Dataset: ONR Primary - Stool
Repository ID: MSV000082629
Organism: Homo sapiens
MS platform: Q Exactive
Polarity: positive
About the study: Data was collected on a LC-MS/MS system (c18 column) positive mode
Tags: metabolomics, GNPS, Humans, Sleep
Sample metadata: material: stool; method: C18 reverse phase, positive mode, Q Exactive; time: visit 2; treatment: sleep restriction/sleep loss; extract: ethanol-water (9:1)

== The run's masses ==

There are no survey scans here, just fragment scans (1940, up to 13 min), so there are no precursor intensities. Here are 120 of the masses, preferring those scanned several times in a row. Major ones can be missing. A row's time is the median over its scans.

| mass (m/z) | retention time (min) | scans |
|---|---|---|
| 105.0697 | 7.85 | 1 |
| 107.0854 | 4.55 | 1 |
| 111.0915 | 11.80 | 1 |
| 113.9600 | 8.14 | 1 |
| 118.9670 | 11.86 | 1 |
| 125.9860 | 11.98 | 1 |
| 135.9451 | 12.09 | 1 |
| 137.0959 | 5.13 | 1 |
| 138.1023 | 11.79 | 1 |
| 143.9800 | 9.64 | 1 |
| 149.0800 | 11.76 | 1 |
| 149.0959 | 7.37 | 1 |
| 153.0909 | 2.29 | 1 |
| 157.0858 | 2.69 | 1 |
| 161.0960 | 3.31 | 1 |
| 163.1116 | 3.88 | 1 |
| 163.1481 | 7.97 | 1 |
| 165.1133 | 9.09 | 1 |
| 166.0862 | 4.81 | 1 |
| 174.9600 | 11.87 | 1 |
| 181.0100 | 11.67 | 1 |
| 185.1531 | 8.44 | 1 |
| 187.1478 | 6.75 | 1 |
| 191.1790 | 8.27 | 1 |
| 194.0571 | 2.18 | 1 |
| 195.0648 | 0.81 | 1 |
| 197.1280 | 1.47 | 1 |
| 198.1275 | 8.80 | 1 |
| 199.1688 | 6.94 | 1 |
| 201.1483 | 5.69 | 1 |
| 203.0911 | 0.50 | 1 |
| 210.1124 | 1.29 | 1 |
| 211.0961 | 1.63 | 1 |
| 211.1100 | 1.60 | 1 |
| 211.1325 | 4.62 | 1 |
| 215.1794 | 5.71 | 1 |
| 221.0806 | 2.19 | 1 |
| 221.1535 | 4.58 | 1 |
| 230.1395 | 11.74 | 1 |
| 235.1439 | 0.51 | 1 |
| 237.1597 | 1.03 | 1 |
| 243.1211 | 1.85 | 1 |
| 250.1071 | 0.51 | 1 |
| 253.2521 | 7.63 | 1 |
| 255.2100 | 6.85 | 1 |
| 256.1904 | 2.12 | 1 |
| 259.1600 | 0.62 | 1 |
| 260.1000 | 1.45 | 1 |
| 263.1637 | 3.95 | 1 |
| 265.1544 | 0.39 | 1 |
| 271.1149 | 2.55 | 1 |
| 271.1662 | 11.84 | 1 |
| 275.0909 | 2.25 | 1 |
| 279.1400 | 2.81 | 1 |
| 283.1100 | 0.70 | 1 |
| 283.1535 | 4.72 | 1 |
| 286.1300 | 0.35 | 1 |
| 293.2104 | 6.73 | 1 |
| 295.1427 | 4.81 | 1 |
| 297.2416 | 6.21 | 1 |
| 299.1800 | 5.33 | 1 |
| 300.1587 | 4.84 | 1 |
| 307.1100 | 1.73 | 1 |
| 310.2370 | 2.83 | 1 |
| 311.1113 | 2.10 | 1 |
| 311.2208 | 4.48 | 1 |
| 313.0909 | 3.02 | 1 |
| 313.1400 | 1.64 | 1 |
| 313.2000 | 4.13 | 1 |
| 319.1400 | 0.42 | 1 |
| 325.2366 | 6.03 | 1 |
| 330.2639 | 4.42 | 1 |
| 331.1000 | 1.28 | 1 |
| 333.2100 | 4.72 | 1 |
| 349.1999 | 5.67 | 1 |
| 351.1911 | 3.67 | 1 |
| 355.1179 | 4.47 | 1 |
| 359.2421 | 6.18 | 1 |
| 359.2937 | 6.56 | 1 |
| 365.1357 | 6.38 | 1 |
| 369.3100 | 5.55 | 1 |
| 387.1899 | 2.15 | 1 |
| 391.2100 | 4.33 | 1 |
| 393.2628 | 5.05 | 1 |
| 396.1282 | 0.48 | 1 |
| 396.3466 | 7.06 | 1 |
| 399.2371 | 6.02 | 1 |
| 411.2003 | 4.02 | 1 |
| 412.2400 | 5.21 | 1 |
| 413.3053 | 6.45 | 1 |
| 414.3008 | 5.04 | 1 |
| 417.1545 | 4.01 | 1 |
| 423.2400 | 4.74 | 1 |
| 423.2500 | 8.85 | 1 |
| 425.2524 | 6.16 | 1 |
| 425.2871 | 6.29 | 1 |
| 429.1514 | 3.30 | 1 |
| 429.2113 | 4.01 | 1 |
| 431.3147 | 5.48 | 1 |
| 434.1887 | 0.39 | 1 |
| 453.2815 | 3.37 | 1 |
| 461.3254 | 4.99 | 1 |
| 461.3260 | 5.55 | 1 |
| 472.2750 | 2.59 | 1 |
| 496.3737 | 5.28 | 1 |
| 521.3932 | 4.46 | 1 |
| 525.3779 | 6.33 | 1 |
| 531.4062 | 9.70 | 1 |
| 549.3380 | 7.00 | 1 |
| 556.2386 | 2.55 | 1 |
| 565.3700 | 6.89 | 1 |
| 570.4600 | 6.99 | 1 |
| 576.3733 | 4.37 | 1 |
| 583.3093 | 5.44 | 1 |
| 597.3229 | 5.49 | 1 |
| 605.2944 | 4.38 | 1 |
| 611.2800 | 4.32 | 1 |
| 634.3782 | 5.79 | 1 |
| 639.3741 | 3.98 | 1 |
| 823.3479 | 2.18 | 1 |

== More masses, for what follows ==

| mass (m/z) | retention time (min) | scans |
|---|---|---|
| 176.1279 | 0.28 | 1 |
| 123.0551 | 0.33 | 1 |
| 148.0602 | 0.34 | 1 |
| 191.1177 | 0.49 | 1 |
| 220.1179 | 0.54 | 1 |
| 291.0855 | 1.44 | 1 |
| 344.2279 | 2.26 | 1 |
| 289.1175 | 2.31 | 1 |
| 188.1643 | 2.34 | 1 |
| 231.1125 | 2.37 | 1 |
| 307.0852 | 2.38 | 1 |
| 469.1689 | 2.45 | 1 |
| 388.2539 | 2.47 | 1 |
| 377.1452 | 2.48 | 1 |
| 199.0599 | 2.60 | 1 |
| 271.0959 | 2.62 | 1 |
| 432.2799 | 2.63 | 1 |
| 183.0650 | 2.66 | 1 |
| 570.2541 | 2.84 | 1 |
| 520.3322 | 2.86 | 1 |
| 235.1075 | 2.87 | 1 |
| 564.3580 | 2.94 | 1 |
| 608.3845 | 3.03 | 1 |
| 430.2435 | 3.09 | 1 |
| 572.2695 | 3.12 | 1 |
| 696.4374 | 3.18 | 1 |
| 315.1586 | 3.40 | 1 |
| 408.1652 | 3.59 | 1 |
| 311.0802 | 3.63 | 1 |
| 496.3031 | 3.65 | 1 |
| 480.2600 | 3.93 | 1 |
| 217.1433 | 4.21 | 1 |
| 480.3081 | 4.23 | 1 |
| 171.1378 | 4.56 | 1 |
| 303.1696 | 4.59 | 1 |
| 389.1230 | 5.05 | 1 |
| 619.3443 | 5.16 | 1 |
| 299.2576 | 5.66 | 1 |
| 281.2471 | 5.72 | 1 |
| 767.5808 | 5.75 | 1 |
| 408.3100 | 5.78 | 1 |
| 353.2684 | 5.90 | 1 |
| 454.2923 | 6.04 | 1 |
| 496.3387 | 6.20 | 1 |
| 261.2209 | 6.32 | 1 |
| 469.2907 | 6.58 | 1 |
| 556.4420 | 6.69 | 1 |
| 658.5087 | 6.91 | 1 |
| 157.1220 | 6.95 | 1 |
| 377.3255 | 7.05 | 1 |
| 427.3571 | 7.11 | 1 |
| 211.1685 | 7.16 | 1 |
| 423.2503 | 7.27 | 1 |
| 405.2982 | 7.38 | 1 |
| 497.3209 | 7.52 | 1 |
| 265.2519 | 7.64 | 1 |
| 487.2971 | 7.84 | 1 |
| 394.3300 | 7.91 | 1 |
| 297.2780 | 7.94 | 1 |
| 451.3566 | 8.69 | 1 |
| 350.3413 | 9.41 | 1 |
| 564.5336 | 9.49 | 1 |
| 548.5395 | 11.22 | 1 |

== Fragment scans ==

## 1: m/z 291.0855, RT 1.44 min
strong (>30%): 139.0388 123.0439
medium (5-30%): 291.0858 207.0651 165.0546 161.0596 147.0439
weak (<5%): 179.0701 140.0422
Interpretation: Putatively epicatechin (C15H14O6, [M+H]+): Oc1cc(O)c2c(c1)OC(c1ccc(O)c(O)c1)C(O)C2 Could also be 3`,4,4`,5,7-Pentahydroxyflavan (Oc1cc(O)c2c(c1)OC(c1ccc(O)c(O)c1)CC2O).
Fragment ions:
123.0439 C7H7O2+
139.0388 C7H7O3+
147.0439 C9H7O2+
161.0596 C10H9O2+
165.0546 C9H9O3+
179.0701 C10H11O3+
207.0651 C11H11O4+
291.0858 C15H15O6+ precursor

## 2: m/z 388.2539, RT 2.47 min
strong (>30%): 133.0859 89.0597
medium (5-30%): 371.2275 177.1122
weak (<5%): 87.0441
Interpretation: [M+NH4]+ of C16H34O9: Octaethylene glycol, OCCOCCOCCOCCOCCOCCOCCOCCO. Estimated probability 0.90. Class: Organooxygen compounds.
Fragment ions:
89.0597 C4H9O2+ (piece *CCOCCO)
133.0859 C6H13O3+ (piece *CCOCCOCCO)
177.1122 C8H17O4+ (piece *CCOCCOCCOCCO)
371.2275 C16H35O9+
Possible structures for C16H34O9 [M+NH4]+ (probability):
90% Octaethylene glycol, OCCOCCOCCOCCOCCOCCOCCOCCO
10% none of these

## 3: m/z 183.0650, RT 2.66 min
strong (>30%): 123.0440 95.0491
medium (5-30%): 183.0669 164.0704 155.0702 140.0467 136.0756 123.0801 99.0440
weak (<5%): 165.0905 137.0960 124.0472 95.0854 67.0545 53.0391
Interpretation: [M+H]+, C9H10O4, COc1cc(C=O)cc(OC)c1O, Syringaldehyde [level 2].
Fragment ions:
53.0391 C4H5+
67.0545 C5H7+
95.0491 C6H7O+
123.0440 C7H7O2+
140.0467 C7H8O3+•
155.0702 C8H11O3+
183.0669 C9H11O4+ precursor

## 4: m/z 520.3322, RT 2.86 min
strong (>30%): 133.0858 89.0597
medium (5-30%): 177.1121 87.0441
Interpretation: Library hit: undecaethylene glycol; C22H46O12; [M+NH4]+; OCCOCCOCCOCCOCCOCCOCCOCCOCCOCCOCCO.
Fragment ions:
87.0441 C4H7O2+
89.0597 C4H9O2+ (piece *CCOCCO)
133.0858 C6H13O3+ (piece *CCOCCOCCO)
177.1121 C8H17O4+ (piece *CCOCCOCCOCCO)

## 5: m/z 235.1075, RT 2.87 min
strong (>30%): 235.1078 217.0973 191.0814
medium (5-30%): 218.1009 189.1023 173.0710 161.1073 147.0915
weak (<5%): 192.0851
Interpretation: Tentatively 4-(2-hydroxyethyl)-6,7-dimethyl-1H-quinoxaline-2,3-dione, Cc1cc2[nH]c(=O)c(=O)n(CCO)c2cc1C (C12H14N2O3, [M+H]+). Estimated probability 0.56.
Fragment ions:
147.0915 C9H11N2+
161.1073 C10H13N2+
173.0710 C10H9N2O+
189.1023 C11H13N2O+
191.0814 C10H11N2O2+
217.0973 C12H13N2O2+
235.1078 C12H15N2O3+ precursor
Possible structures for C12H14N2O3 [M+H]+ (probability):
56% 4-(2-hydroxyethyl)-6,7-dimethyl-1H-quinoxaline-2,3-dione, Cc1cc2[nH]c(=O)c(=O)n(CCO)c2cc1C
44% none of these

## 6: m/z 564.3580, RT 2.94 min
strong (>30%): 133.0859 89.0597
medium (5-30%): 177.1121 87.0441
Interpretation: Neutral formula C24H50O13 ([M+NH4]+); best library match dodecaethylene glycol, SMILES OCCOCCOCCOCCOCCOCCOCCOCCOCCOCCOCCOCCO.
Fragment ions:
87.0441 C4H7O2+
89.0597 C4H9O2+ (piece *CCOCCO)
133.0859 C6H13O3+ (piece *CCOCCOCCO)
177.1121 C8H17O4+ (piece *CCOCCOCCOCCO)

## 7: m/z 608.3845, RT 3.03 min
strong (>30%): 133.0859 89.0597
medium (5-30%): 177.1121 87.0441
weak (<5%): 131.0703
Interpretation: Formula C26H54O14, ion [M+NH4]+. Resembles HO-PEG13-OH (OCCOCCOCCOCCOCCOCCOCCOCCOCCOCCOCCOCCOCCO) but not peak for peak; possibly an isomer.
Fragment ions:
87.0441 C4H7O2+
89.0597 C4H9O2+
133.0859 C6H13O3+
177.1121 C8H17O4+

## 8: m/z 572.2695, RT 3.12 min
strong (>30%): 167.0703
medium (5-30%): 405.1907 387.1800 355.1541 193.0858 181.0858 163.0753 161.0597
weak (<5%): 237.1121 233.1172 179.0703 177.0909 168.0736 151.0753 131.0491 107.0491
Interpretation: [M+NH4]+ of C27H38O12; a weak lead is Ssioriside, COc1cc(CC(CO)C(COC2OCC(O)C(O)C2O)Cc2cc(OC)c(O)c(OC)c2)cc(OC)c1O or something close to it. Estimated probability 0.69.
Fragment ions:
131.0491 C9H7O+
161.0597 C10H9O2+
163.0753 C10H11O2+
167.0703 C9H11O3+
179.0703 C10H11O3+
181.0858 C10H13O3+
193.0858 C11H13O3+
233.1172 C14H17O3+
405.1907 C22H29O7+

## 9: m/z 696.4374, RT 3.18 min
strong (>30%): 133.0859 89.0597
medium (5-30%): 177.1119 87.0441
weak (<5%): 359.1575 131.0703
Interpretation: Tentatively HO-PEG15-OH, OCCOCCOCCOCCOCCOCCOCCOCCOCCOCCOCCOCCOCCOCCOCCO (C30H62O16, [M+NH4]+). Estimated probability 0.54.
Fragment ions:
87.0441 C4H7O2+
89.0597 C4H9O2+
131.0703 C6H11O3+
133.0859 C6H13O3+
177.1119 C8H17O4+
Possible structures for C30H62O16 [M+NH4]+ (probability):
54% HO-PEG15-OH, OCCOCCOCCOCCOCCOCCOCCOCCOCCOCCOCCOCCOCCOCCOCCO
46% none of these

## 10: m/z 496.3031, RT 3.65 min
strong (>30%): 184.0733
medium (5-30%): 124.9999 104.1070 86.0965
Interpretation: Lipid PC 15:0 (C23H46NO8P, [M+H]+); chains and positions are not fixed. Estimated probability 0.95.
Fragment ions:
86.0965 C5H12N+
104.1070 C5H14NO+
124.9999 C2H6O4P+
184.0733 C5H15NO4P+

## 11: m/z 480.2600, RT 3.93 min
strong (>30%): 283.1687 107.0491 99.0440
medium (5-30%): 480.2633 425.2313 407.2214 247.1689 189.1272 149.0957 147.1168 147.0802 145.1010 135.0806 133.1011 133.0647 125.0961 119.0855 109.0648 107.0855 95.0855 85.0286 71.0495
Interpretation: Likely OCC1OC(OC(CCCCc2ccc(O)cc2)CCc2ccc(O)cc2)C(O)C(O)C1O or a close isomer (C25H34O8, [M+NH4]+). Estimated probability 0.72.
Fragment ions:
71.0495 C4H7O+
85.0286 C4H5O2+
95.0855 C7H11+
99.0440 C5H7O2+
107.0491 C7H7O+
107.0855 C8H11+
109.0648 C7H9O+
119.0855 C9H11+
125.0961 C8H13O+
133.0647 C9H9O+
133.1011 C10H13+
135.0806 C9H11O+
145.1010 C11H13+
147.0802 C10H11O+
147.1168 C11H15+
149.0957 C10H13O+
189.1272 C13H17O+
247.1689 C16H23O2+
283.1687 C19H23O2+
480.2633 C25H38NO8+ precursor

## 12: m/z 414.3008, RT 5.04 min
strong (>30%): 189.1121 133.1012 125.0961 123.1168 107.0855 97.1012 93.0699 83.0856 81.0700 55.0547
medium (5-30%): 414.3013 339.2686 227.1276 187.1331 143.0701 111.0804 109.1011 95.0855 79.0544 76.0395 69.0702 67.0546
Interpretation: [M+H-2H2O]+ of C26H43NO5; a weak lead is Glycoursodeoxycholic acid, CC(CCC(=O)NCC(=O)O)C1CCC2C3C(O)CC4CC(O)CCC4(C)C3CCC12C or something close to it. Estimated probability 0.67.
Fragment ions:
55.0547 C4H7+
67.0546 C5H7+
69.0702 C5H9+
76.0395 C2H6NO2+
79.0544 C6H7+
81.0700 C6H9+
83.0856 C6H11+
93.0699 C7H9+
95.0855 C7H11+
97.1012 C7H13+
107.0855 C8H11+
109.1011 C8H13+
111.0804 C7H11O+
123.1168 C9H15+
125.0961 C8H13O+
133.1012 C10H13+
143.0701 C7H11O3+
187.1331 C10H19O3+
339.2686 C24H35O+
414.3013 C26H40NO3+ precursor
Possible structures for C26H43NO5 [M+H-2H2O]+ (probability):
6% Glycohyodeoxycholic acid, CC(CCC(=O)NCC(=O)O)C1CCC2C3CC(O)C4CC(O)CCC4(C)C3CCC12C
6% Glycoursodeoxycholic acid, CC(CCC(=O)NCC(=O)O)C1CCC2C3C(O)CC4CC(O)CCC4(C)C3CCC12C
88% none of these

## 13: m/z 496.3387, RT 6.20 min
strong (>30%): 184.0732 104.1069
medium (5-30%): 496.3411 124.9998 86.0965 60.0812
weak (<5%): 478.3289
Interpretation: [M+H]+ of LPC 16:0, C24H50NO7P (rule-based lipid annotation).
Fragment ions:
60.0812 C3H10N+
86.0965 C5H12N+
104.1069 C5H14NO+
124.9998 C2H6O4P+
184.0732 C5H15NO4P+
478.3289 C24H49NO6P+
496.3411 C24H51NO7P+ precursor

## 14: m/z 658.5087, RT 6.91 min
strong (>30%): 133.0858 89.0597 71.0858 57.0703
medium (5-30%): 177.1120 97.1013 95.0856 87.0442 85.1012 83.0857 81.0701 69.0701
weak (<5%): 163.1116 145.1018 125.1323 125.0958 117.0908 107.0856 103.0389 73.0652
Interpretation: [M+NH4]+ of C33H68O11; a weak lead is C13-Alcohol-10-ethoxylate, CCCCCCCCCCCCCOCCOCCOCCOCCOCCOCCOCCOCCOCCOCCO or something close to it. Estimated probability 0.52. Class: Organooxygen compounds.
Fragment ions:
57.0703 C4H9+
69.0701 C5H9+
71.0858 C5H11+
73.0652 C4H9O+
81.0701 C6H9+
83.0857 C6H11+
85.1012 C6H13+
87.0442 C4H7O2+
89.0597 C4H9O2+
95.0856 C7H11+
97.1013 C7H13+
103.0389 C4H7O3+
107.0856 C8H11+
133.0858 C6H13O3+
177.1120 C8H17O4+
Possible structures for C33H68O11 [M+NH4]+ (probability):
38% C13-Alcohol-10-ethoxylate, CCCCCCCCCCCCCOCCOCCOCCOCCOCCOCCOCCOCCOCCOCCO
4% CC(C)CCCCCCCCCCOCCOCCOCCOCCOCCOCCOCCOCCOCCOCCO
58% none of these

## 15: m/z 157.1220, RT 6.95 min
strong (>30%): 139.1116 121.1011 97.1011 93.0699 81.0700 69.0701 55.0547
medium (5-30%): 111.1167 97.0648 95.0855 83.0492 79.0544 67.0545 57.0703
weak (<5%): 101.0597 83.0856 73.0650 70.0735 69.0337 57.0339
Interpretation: [M+H]+ of C9H16O2; a weak lead is Delta-nonalactone, CCCCC1CCCC(=O)O1 or something close to it. Estimated probability 0.50.
Fragment ions:
55.0547 C4H7+
57.0703 C4H9+
67.0545 C5H7+
69.0701 C5H9+
79.0544 C6H7+
81.0700 C6H9+
83.0492 C5H7O+
83.0856 C6H11+
93.0699 C7H9+
95.0855 C7H11+
97.0648 C6H9O+
97.1011 C7H13+
111.1167 C8H15+
139.1116 C9H15O+
Possible structures for C9H16O2 [M+H]+ (probability):
24% Delta-nonalactone, CCCCC1CCCC(=O)O1
14% -Nonanolactone, CCCCCC1CCC(=O)O1
5% 3-Methyl-4-octanolide, CCCCC1OC(=O)CC1C
3% 4-Hydroxynonenal, CCCCCC(O)C=CC=O
54% none of these

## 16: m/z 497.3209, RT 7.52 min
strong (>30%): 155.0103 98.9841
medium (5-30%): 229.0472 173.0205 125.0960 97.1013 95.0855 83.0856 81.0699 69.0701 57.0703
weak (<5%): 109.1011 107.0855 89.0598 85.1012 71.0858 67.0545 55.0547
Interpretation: Lipid LPG O-18:1 (C24H49O8P, [M+H]+); chains and positions are not fixed. Estimated probability 0.93.
Fragment ions:
55.0547 C4H7+
57.0703 C4H9+
67.0545 C5H7+
69.0701 C5H9+
71.0858 C5H11+
81.0699 C6H9+
83.0856 C6H11+
95.0855 C7H11+
97.1013 C7H13+
98.9841 H4O4P+
109.1011 C8H13+
125.0960 C8H13O+
155.0103 C3H8O5P+
173.0205 C3H10O6P+
229.0472 C6H14O7P+

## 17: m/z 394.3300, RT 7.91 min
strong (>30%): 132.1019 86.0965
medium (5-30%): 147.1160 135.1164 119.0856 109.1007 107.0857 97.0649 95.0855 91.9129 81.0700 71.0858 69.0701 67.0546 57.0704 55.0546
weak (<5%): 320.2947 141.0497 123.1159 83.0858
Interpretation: [M+H]+ of FA 18:2 amide of leucine, C24H43NO3; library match, given at the level the spectrum supports.
Fragment ions:
55.0546 C4H7+
57.0704 C4H9+
67.0546 C5H7+
69.0701 C5H9+
71.0858 C5H11+
81.0700 C6H9+
83.0858 C6H11+
86.0965 C5H12N+
95.0855 C7H11+
97.0649 C6H9O+
107.0857 C8H11+
109.1007 C8H13+
119.0856 C9H11+
123.1159 C9H15+
132.1019 C6H14NO2+
135.1164 C10H15+
147.1160 C11H15+

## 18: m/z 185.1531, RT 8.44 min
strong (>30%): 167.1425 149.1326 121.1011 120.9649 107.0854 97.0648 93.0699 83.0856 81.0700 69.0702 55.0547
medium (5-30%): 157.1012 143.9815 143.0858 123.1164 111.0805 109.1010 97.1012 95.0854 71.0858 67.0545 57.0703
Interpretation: Likely delta-Undecalactone, CCCCCCC1CCCC(=O)O1 or a close isomer (C11H20O2, [M+H]+). Estimated probability 0.79.
Fragment ions:
55.0547 C4H7+
57.0703 C4H9+
67.0545 C5H7+
69.0702 C5H9+
71.0858 C5H11+
81.0700 C6H9+
83.0856 C6H11+
93.0699 C7H9+
95.0854 C7H11+
97.0648 C6H9O+
97.1012 C7H13+
107.0854 C8H11+
109.1010 C8H13+
111.0805 C7H11O+
123.1164 C9H15+
149.1326 C11H17+
167.1425 C11H19O+
Possible structures (probability):
31% delta-Undecalactone, CCCCCCC1CCCC(=O)O1 as [M+H]+
6% 11-hydroxyundecanoic acid, O=C(O)CCCCCCCCCCO as [M+H-H2O]+
4% CCCCCCC1(C)CCC(=O)O1 as [M+H]+
59% none of these

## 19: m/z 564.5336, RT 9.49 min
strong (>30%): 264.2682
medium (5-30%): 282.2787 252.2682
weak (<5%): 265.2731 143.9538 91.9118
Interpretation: Cer 18:1;O2/18:1, C36H69NO3, [M+H]+; ceramide by its class-specific fragments.
Fragment ions:
252.2682 C17H34N+
264.2682 C18H34N+
282.2787 C18H36NO+

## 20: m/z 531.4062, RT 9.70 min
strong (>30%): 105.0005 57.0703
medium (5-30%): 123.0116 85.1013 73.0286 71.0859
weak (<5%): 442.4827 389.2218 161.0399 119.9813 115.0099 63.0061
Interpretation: Likely CCCCCCCCCCCCOC(=O)CCSCCC(=O)OCCCCCCC(O)CCCCC or a close isomer (C30H58O5S, [M+H]+). Estimated probability 0.84.
Fragment ions:
57.0703 C4H9+
71.0859 C5H11+
73.0286 C3H5O2+
85.1013 C6H13+
105.0005 C3H5O2S+
123.0116 C3H7O3S+

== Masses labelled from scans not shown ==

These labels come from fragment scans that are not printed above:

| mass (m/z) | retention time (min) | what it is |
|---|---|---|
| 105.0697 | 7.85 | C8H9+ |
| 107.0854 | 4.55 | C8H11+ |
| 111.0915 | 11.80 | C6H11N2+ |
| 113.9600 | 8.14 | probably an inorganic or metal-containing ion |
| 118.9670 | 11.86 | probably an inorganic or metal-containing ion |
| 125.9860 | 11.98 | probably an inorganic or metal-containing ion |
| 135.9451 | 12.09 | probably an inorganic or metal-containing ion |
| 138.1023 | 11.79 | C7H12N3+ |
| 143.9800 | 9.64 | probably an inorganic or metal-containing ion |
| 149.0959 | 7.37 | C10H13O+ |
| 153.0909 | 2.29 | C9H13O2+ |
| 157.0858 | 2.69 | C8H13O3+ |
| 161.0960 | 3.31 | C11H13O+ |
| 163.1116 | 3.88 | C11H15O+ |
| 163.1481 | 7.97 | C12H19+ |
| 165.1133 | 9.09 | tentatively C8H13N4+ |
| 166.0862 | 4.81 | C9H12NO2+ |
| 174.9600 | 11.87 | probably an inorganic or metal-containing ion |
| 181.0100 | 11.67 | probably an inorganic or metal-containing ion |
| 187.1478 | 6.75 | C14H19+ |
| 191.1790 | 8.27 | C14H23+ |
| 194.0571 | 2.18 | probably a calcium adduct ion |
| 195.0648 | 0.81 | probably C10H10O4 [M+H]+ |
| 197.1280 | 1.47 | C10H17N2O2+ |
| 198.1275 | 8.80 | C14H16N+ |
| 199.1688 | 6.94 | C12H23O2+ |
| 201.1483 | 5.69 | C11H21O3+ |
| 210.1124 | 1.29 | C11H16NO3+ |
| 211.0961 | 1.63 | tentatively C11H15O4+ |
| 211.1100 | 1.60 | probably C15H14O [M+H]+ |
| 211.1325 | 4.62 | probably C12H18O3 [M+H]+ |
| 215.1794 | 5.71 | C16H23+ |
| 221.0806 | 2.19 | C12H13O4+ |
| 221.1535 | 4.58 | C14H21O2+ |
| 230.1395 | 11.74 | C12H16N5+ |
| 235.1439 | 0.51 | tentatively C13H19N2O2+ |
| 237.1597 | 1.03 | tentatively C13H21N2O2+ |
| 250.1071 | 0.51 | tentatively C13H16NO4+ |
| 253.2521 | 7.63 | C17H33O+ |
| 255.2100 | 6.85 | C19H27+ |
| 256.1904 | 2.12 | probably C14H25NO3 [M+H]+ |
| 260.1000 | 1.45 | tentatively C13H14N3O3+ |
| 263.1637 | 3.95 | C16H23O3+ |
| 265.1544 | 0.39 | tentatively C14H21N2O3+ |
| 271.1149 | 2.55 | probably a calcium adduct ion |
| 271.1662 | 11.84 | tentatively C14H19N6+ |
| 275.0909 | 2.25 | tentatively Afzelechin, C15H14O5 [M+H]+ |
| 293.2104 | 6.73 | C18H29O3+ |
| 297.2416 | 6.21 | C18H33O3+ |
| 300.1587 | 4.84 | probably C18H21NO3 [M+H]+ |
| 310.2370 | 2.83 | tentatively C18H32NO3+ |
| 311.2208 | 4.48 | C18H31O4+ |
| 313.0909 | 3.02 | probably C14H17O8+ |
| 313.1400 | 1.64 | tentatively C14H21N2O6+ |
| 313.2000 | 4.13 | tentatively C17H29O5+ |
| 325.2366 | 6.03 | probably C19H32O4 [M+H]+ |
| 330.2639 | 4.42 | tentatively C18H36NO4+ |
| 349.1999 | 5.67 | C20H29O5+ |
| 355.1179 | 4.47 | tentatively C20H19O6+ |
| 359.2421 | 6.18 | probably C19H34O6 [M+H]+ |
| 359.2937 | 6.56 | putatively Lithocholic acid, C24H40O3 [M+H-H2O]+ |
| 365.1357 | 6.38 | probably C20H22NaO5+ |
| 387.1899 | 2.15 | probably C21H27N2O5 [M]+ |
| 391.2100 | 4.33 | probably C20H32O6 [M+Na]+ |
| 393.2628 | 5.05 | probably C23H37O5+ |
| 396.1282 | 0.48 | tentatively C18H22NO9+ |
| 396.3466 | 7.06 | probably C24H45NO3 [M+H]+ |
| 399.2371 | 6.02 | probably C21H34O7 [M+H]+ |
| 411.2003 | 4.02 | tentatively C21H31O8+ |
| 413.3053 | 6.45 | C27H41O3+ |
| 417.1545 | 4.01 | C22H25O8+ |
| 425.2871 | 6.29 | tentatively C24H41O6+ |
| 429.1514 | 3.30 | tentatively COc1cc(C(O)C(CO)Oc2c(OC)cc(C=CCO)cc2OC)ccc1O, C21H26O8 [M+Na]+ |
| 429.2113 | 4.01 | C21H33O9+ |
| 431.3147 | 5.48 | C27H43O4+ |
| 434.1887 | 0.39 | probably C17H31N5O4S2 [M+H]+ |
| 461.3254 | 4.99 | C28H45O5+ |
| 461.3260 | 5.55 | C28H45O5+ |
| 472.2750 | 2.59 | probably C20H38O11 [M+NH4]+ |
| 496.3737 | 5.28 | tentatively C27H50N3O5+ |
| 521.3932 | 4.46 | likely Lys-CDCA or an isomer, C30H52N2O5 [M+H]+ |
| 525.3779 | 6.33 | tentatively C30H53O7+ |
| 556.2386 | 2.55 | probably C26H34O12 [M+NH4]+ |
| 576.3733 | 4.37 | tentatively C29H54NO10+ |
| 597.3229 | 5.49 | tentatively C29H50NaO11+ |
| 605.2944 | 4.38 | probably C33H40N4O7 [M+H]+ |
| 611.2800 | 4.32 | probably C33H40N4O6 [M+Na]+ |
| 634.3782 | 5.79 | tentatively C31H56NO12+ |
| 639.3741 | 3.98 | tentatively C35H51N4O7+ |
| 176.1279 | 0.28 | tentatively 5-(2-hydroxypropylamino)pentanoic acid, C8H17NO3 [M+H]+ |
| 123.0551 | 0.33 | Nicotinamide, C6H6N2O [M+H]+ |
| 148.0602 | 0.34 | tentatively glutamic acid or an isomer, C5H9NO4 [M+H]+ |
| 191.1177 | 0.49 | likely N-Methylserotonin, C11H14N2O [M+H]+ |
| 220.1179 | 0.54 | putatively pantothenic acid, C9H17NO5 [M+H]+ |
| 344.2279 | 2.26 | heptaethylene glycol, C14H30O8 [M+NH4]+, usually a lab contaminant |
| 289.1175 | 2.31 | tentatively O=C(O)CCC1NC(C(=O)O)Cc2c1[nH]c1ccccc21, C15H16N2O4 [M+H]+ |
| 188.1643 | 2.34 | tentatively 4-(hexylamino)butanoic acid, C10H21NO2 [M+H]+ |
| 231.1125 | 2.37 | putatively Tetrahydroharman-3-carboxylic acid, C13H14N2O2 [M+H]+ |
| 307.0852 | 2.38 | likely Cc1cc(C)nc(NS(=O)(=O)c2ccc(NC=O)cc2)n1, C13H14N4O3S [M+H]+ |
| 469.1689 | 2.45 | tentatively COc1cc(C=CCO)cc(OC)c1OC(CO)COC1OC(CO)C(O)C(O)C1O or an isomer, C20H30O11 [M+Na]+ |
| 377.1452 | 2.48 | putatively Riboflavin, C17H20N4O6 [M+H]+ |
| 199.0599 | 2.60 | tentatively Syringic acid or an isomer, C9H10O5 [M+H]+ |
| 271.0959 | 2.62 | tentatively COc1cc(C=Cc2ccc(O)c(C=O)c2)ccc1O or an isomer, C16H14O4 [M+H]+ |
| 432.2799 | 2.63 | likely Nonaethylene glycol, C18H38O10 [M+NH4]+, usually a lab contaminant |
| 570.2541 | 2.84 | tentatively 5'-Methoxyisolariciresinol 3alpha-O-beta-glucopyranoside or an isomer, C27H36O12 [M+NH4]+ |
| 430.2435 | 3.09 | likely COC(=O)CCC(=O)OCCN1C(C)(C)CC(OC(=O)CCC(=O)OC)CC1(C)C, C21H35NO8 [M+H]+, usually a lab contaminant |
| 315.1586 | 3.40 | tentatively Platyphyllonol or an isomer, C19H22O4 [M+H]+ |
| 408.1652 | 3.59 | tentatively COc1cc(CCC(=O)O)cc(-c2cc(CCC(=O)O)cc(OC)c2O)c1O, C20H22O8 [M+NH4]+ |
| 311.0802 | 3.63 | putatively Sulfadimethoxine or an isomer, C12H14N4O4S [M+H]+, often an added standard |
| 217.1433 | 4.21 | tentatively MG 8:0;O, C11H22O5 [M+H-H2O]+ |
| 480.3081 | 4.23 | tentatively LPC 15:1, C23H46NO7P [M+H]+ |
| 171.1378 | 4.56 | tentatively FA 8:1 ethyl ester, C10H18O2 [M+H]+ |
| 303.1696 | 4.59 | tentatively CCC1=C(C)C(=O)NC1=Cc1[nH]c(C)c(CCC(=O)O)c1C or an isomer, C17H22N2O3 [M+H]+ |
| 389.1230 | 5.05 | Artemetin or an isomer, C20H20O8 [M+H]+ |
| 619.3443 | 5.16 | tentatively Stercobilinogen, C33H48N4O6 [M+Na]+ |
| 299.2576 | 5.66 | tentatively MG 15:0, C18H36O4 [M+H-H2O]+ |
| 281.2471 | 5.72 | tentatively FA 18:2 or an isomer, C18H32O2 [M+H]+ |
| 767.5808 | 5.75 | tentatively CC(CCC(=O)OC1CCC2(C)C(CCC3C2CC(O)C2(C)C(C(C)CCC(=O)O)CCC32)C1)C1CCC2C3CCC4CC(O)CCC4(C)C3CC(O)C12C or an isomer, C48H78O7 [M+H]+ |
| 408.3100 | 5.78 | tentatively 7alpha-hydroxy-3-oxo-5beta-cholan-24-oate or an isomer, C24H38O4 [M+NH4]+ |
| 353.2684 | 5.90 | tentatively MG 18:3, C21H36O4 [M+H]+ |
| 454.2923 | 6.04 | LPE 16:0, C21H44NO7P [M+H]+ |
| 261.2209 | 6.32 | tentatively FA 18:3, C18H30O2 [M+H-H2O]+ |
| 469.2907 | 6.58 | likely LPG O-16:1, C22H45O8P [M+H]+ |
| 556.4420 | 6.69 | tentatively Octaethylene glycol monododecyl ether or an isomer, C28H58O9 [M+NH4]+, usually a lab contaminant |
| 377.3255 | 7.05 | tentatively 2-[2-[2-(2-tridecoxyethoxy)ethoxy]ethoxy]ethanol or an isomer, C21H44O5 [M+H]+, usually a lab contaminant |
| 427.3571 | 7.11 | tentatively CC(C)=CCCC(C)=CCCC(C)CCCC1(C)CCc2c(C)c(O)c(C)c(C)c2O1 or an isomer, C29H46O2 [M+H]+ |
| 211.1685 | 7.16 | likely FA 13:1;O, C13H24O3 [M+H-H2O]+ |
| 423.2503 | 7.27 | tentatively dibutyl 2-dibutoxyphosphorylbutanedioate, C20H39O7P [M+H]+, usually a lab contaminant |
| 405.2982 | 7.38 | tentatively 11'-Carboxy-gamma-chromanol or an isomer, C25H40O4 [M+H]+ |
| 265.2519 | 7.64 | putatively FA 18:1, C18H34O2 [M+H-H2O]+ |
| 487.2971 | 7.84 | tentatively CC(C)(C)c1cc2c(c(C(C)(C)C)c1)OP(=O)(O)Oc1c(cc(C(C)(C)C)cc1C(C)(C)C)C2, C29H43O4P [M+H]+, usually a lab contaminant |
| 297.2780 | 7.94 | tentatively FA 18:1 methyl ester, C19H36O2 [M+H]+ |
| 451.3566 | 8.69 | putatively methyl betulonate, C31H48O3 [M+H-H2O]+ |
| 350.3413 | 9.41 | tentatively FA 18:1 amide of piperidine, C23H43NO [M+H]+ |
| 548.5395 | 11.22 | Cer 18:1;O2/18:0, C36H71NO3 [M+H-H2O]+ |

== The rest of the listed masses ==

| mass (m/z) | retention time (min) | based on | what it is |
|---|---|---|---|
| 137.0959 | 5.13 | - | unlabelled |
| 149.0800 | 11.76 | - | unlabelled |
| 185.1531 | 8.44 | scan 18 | likely delta-Undecalactone or an isomer, C11H20O2 [M+H]+ |
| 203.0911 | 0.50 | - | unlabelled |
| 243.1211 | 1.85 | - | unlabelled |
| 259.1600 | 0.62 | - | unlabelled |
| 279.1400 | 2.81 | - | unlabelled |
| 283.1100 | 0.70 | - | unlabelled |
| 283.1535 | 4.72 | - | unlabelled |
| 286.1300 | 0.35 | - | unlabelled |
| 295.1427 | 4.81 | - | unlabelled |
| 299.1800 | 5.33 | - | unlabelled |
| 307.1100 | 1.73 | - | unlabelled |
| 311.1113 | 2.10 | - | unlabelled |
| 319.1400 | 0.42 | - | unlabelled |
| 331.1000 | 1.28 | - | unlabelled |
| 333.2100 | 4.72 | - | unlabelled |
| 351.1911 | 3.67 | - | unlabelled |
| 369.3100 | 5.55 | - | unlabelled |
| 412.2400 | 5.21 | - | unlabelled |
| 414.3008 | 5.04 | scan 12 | tentatively Glycoursodeoxycholic acid or an isomer, C26H43NO5 [M+H-2H2O]+ |
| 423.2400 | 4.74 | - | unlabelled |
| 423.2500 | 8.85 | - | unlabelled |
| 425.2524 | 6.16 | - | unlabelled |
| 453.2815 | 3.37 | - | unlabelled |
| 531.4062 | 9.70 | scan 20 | likely CCCCCCCCCCCCOC(=O)CCSCCC(=O)OCCCCCCC(O)CCCCC or an isomer, C30H58O5S [M+H]+, usually a lab contaminant |
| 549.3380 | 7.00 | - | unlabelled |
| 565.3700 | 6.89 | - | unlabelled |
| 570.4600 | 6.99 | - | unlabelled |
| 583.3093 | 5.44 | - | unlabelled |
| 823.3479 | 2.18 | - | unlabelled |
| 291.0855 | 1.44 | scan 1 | putatively epicatechin or an isomer, C15H14O6 [M+H]+ |
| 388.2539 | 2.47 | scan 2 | Octaethylene glycol, C16H34O9 [M+NH4]+, usually a lab contaminant |
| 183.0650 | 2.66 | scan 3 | putatively Syringaldehyde, C9H10O4 [M+H]+ |
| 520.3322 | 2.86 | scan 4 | putatively undecaethylene glycol, C22H46O12 [M+NH4]+, usually a lab contaminant |
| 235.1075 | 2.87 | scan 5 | tentatively 4-(2-hydroxyethyl)-6,7-dimethyl-1H-quinoxaline-2,3-dione, C12H14N2O3 [M+H]+ |
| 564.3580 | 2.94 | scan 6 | putatively dodecaethylene glycol, C24H50O13 [M+NH4]+, usually a lab contaminant |
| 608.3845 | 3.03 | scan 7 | tentatively HO-PEG13-OH or an isomer, C26H54O14 [M+NH4]+, usually a lab contaminant |
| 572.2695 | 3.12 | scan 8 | tentatively Ssioriside or an isomer, C27H38O12 [M+NH4]+ |
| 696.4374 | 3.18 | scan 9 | tentatively HO-PEG15-OH, C30H62O16 [M+NH4]+, usually a lab contaminant |
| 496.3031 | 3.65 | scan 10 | PC 15:0, C23H46NO8P [M+H]+ |
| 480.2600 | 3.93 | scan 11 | likely OCC1OC(OC(CCCCc2ccc(O)cc2)CCc2ccc(O)cc2)C(O)C(O)C1O or an isomer, C25H34O8 [M+NH4]+ |
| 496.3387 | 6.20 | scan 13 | LPC 16:0, C24H50NO7P [M+H]+ |
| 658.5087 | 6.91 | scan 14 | tentatively C13-Alcohol-10-ethoxylate or an isomer, C33H68O11 [M+NH4]+, usually a lab contaminant |
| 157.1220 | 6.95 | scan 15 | tentatively Delta-nonalactone or an isomer, C9H16O2 [M+H]+ |
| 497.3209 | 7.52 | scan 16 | LPG O-18:1, C24H49O8P [M+H]+ |
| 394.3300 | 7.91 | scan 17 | putatively FA 18:2 amide of leucine, C24H43NO3 [M+H]+ |
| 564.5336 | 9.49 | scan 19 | Cer 18:1;O2/18:1, C36H69NO3 [M+H]+ |

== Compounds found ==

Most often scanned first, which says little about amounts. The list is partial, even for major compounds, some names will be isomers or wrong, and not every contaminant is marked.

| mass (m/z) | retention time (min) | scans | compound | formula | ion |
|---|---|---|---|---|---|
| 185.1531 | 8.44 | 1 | likely delta-Undecalactone or an isomer | C11H20O2 | [M+H]+ |
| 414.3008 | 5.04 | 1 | tentatively Glycoursodeoxycholic acid or an isomer | C26H43NO5 | [M+H-2H2O]+ |
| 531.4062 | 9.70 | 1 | likely CCCCCCCCCCCCOC(=O)CCSCCC(=O)OCCCCCCC(O)CCCCC or an isomer, usually a lab contaminant | C30H58O5S | [M+H]+ |
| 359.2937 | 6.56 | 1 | putatively Lithocholic acid | C24H40O3 | [M+H-H2O]+ |
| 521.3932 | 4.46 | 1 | likely Lys-CDCA or an isomer | C30H52N2O5 | [M+H]+ |
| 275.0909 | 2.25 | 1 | tentatively Afzelechin | C15H14O5 | [M+H]+ |
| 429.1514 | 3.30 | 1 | tentatively COc1cc(C(O)C(CO)Oc2c(OC)cc(C=CCO)cc2OC)ccc1O | C21H26O8 | [M+Na]+ |
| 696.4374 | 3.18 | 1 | tentatively HO-PEG15-OH, usually a lab contaminant | C30H62O16 | [M+NH4]+ |
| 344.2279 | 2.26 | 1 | heptaethylene glycol, usually a lab contaminant | C14H30O8 | [M+NH4]+ |
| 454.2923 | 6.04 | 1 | LPE 16:0 | C21H44NO7P | [M+H]+ |
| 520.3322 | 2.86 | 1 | putatively undecaethylene glycol, usually a lab contaminant | C22H46O12 | [M+NH4]+ |
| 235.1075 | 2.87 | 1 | tentatively 4-(2-hydroxyethyl)-6,7-dimethyl-1H-quinoxaline-2,3-dione | C12H14N2O3 | [M+H]+ |
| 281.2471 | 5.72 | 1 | tentatively FA 18:2 or an isomer | C18H32O2 | [M+H]+ |
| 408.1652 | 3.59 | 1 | tentatively COc1cc(CCC(=O)O)cc(-c2cc(CCC(=O)O)cc(OC)c2O)c1O | C20H22O8 | [M+NH4]+ |
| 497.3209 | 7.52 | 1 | LPG O-18:1 | C24H49O8P | [M+H]+ |
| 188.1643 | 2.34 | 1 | tentatively 4-(hexylamino)butanoic acid | C10H21NO2 | [M+H]+ |
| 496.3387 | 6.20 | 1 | LPC 16:0 | C24H50NO7P | [M+H]+ |
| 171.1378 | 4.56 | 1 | tentatively FA 8:1 ethyl ester | C10H18O2 | [M+H]+ |
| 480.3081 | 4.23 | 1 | tentatively LPC 15:1 | C23H46NO7P | [M+H]+ |
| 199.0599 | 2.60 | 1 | tentatively Syringic acid or an isomer | C9H10O5 | [M+H]+ |
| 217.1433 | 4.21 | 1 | tentatively MG 8:0;O | C11H22O5 | [M+H-H2O]+ |
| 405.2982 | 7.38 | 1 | tentatively 11'-Carboxy-gamma-chromanol or an isomer | C25H40O4 | [M+H]+ |
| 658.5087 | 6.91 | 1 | tentatively C13-Alcohol-10-ethoxylate or an isomer, usually a lab contaminant | C33H68O11 | [M+NH4]+ |
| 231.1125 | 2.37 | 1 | putatively Tetrahydroharman-3-carboxylic acid | C13H14N2O2 | [M+H]+ |
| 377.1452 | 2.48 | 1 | putatively Riboflavin | C17H20N4O6 | [M+H]+ |
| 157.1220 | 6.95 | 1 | tentatively Delta-nonalactone or an isomer | C9H16O2 | [M+H]+ |
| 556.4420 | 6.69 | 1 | tentatively Octaethylene glycol monododecyl ether or an isomer, usually a lab contaminant | C28H58O9 | [M+NH4]+ |
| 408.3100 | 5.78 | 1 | tentatively 7alpha-hydroxy-3-oxo-5beta-cholan-24-oate or an isomer | C24H38O4 | [M+NH4]+ |
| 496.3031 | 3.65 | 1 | PC 15:0 | C23H46NO8P | [M+H]+ |
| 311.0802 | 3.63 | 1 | putatively Sulfadimethoxine or an isomer, often an added standard | C12H14N4O4S | [M+H]+ |
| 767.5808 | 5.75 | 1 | tentatively CC(CCC(=O)OC1CCC2(C)C(CCC3C2CC(O)C2(C)C(C(C)CCC(=O)O)CCC32)C1)C1CCC2C3CCC4CC(O)CCC4(C)C3CC(O)C12C or an isomer | C48H78O7 | [M+H]+ |
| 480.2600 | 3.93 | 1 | likely OCC1OC(OC(CCCCc2ccc(O)cc2)CCc2ccc(O)cc2)C(O)C(O)C1O or an isomer | C25H34O8 | [M+NH4]+ |
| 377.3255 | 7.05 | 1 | tentatively 2-[2-[2-(2-tridecoxyethoxy)ethoxy]ethoxy]ethanol or an isomer, usually a lab contaminant | C21H44O5 | [M+H]+ |
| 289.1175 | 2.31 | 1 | tentatively O=C(O)CCC1NC(C(=O)O)Cc2c1[nH]c1ccccc21 | C15H16N2O4 | [M+H]+ |
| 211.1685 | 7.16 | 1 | likely FA 13:1;O | C13H24O3 | [M+H-H2O]+ |
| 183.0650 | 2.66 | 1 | putatively Syringaldehyde | C9H10O4 | [M+H]+ |
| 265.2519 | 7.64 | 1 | putatively FA 18:1 | C18H34O2 | [M+H-H2O]+ |
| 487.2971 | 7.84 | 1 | tentatively CC(C)(C)c1cc2c(c(C(C)(C)C)c1)OP(=O)(O)Oc1c(cc(C(C)(C)C)cc1C(C)(C)C)C2, usually a lab contaminant | C29H43O4P | [M+H]+ |
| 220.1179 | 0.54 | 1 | putatively pantothenic acid | C9H17NO5 | [M+H]+ |
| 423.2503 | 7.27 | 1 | tentatively dibutyl 2-dibutoxyphosphorylbutanedioate, usually a lab contaminant | C20H39O7P | [M+H]+ |
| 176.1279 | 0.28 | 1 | tentatively 5-(2-hydroxypropylamino)pentanoic acid | C8H17NO3 | [M+H]+ |
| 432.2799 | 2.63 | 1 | likely Nonaethylene glycol, usually a lab contaminant | C18H38O10 | [M+NH4]+ |
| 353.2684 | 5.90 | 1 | tentatively MG 18:3 | C21H36O4 | [M+H]+ |
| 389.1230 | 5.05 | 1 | Artemetin or an isomer | C20H20O8 | [M+H]+ |
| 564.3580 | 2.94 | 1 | putatively dodecaethylene glycol, usually a lab contaminant | C24H50O13 | [M+NH4]+ |
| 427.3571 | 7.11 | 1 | tentatively CC(C)=CCCC(C)=CCCC(C)CCCC1(C)CCc2c(C)c(O)c(C)c(C)c2O1 or an isomer | C29H46O2 | [M+H]+ |
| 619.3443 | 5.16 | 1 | tentatively Stercobilinogen | C33H48N4O6 | [M+Na]+ |
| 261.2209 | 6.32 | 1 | tentatively FA 18:3 | C18H30O2 | [M+H-H2O]+ |
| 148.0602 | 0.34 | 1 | tentatively glutamic acid or an isomer | C5H9NO4 | [M+H]+ |
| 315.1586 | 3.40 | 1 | tentatively Platyphyllonol or an isomer | C19H22O4 | [M+H]+ |
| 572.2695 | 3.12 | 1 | tentatively Ssioriside or an isomer | C27H38O12 | [M+NH4]+ |
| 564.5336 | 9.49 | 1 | Cer 18:1;O2/18:1 | C36H69NO3 | [M+H]+ |
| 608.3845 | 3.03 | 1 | tentatively HO-PEG13-OH or an isomer, usually a lab contaminant | C26H54O14 | [M+NH4]+ |
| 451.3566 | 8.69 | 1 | putatively methyl betulonate | C31H48O3 | [M+H-H2O]+ |
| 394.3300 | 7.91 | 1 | putatively FA 18:2 amide of leucine | C24H43NO3 | [M+H]+ |
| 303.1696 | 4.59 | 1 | tentatively CCC1=C(C)C(=O)NC1=Cc1[nH]c(C)c(CCC(=O)O)c1C or an isomer | C17H22N2O3 | [M+H]+ |
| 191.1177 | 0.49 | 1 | likely N-Methylserotonin | C11H14N2O | [M+H]+ |
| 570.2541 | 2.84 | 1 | tentatively 5'-Methoxyisolariciresinol 3alpha-O-beta-glucopyranoside or an isomer | C27H36O12 | [M+NH4]+ |
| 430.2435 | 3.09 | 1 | likely COC(=O)CCC(=O)OCCN1C(C)(C)CC(OC(=O)CCC(=O)OC)CC1(C)C, usually a lab contaminant | C21H35NO8 | [M+H]+ |
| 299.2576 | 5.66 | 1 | tentatively MG 15:0 | C18H36O4 | [M+H-H2O]+ |
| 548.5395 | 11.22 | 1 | Cer 18:1;O2/18:0 | C36H71NO3 | [M+H-H2O]+ |
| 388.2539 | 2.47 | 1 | Octaethylene glycol, usually a lab contaminant | C16H34O9 | [M+NH4]+ |
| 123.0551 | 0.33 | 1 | Nicotinamide | C6H6N2O | [M+H]+ |
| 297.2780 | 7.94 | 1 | tentatively FA 18:1 methyl ester | C19H36O2 | [M+H]+ |
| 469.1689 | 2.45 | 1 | tentatively COc1cc(C=CCO)cc(OC)c1OC(CO)COC1OC(CO)C(O)C(O)C1O or an isomer | C20H30O11 | [M+Na]+ |
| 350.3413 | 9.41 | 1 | tentatively FA 18:1 amide of piperidine | C23H43NO | [M+H]+ |
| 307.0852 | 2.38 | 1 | likely Cc1cc(C)nc(NS(=O)(=O)c2ccc(NC=O)cc2)n1 | C13H14N4O3S | [M+H]+ |
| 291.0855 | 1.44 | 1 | putatively epicatechin or an isomer | C15H14O6 | [M+H]+ |
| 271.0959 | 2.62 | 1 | tentatively COc1cc(C=Cc2ccc(O)c(C=O)c2)ccc1O or an isomer | C16H14O4 | [M+H]+ |
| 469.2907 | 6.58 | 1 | likely LPG O-16:1 | C22H45O8P | [M+H]+ |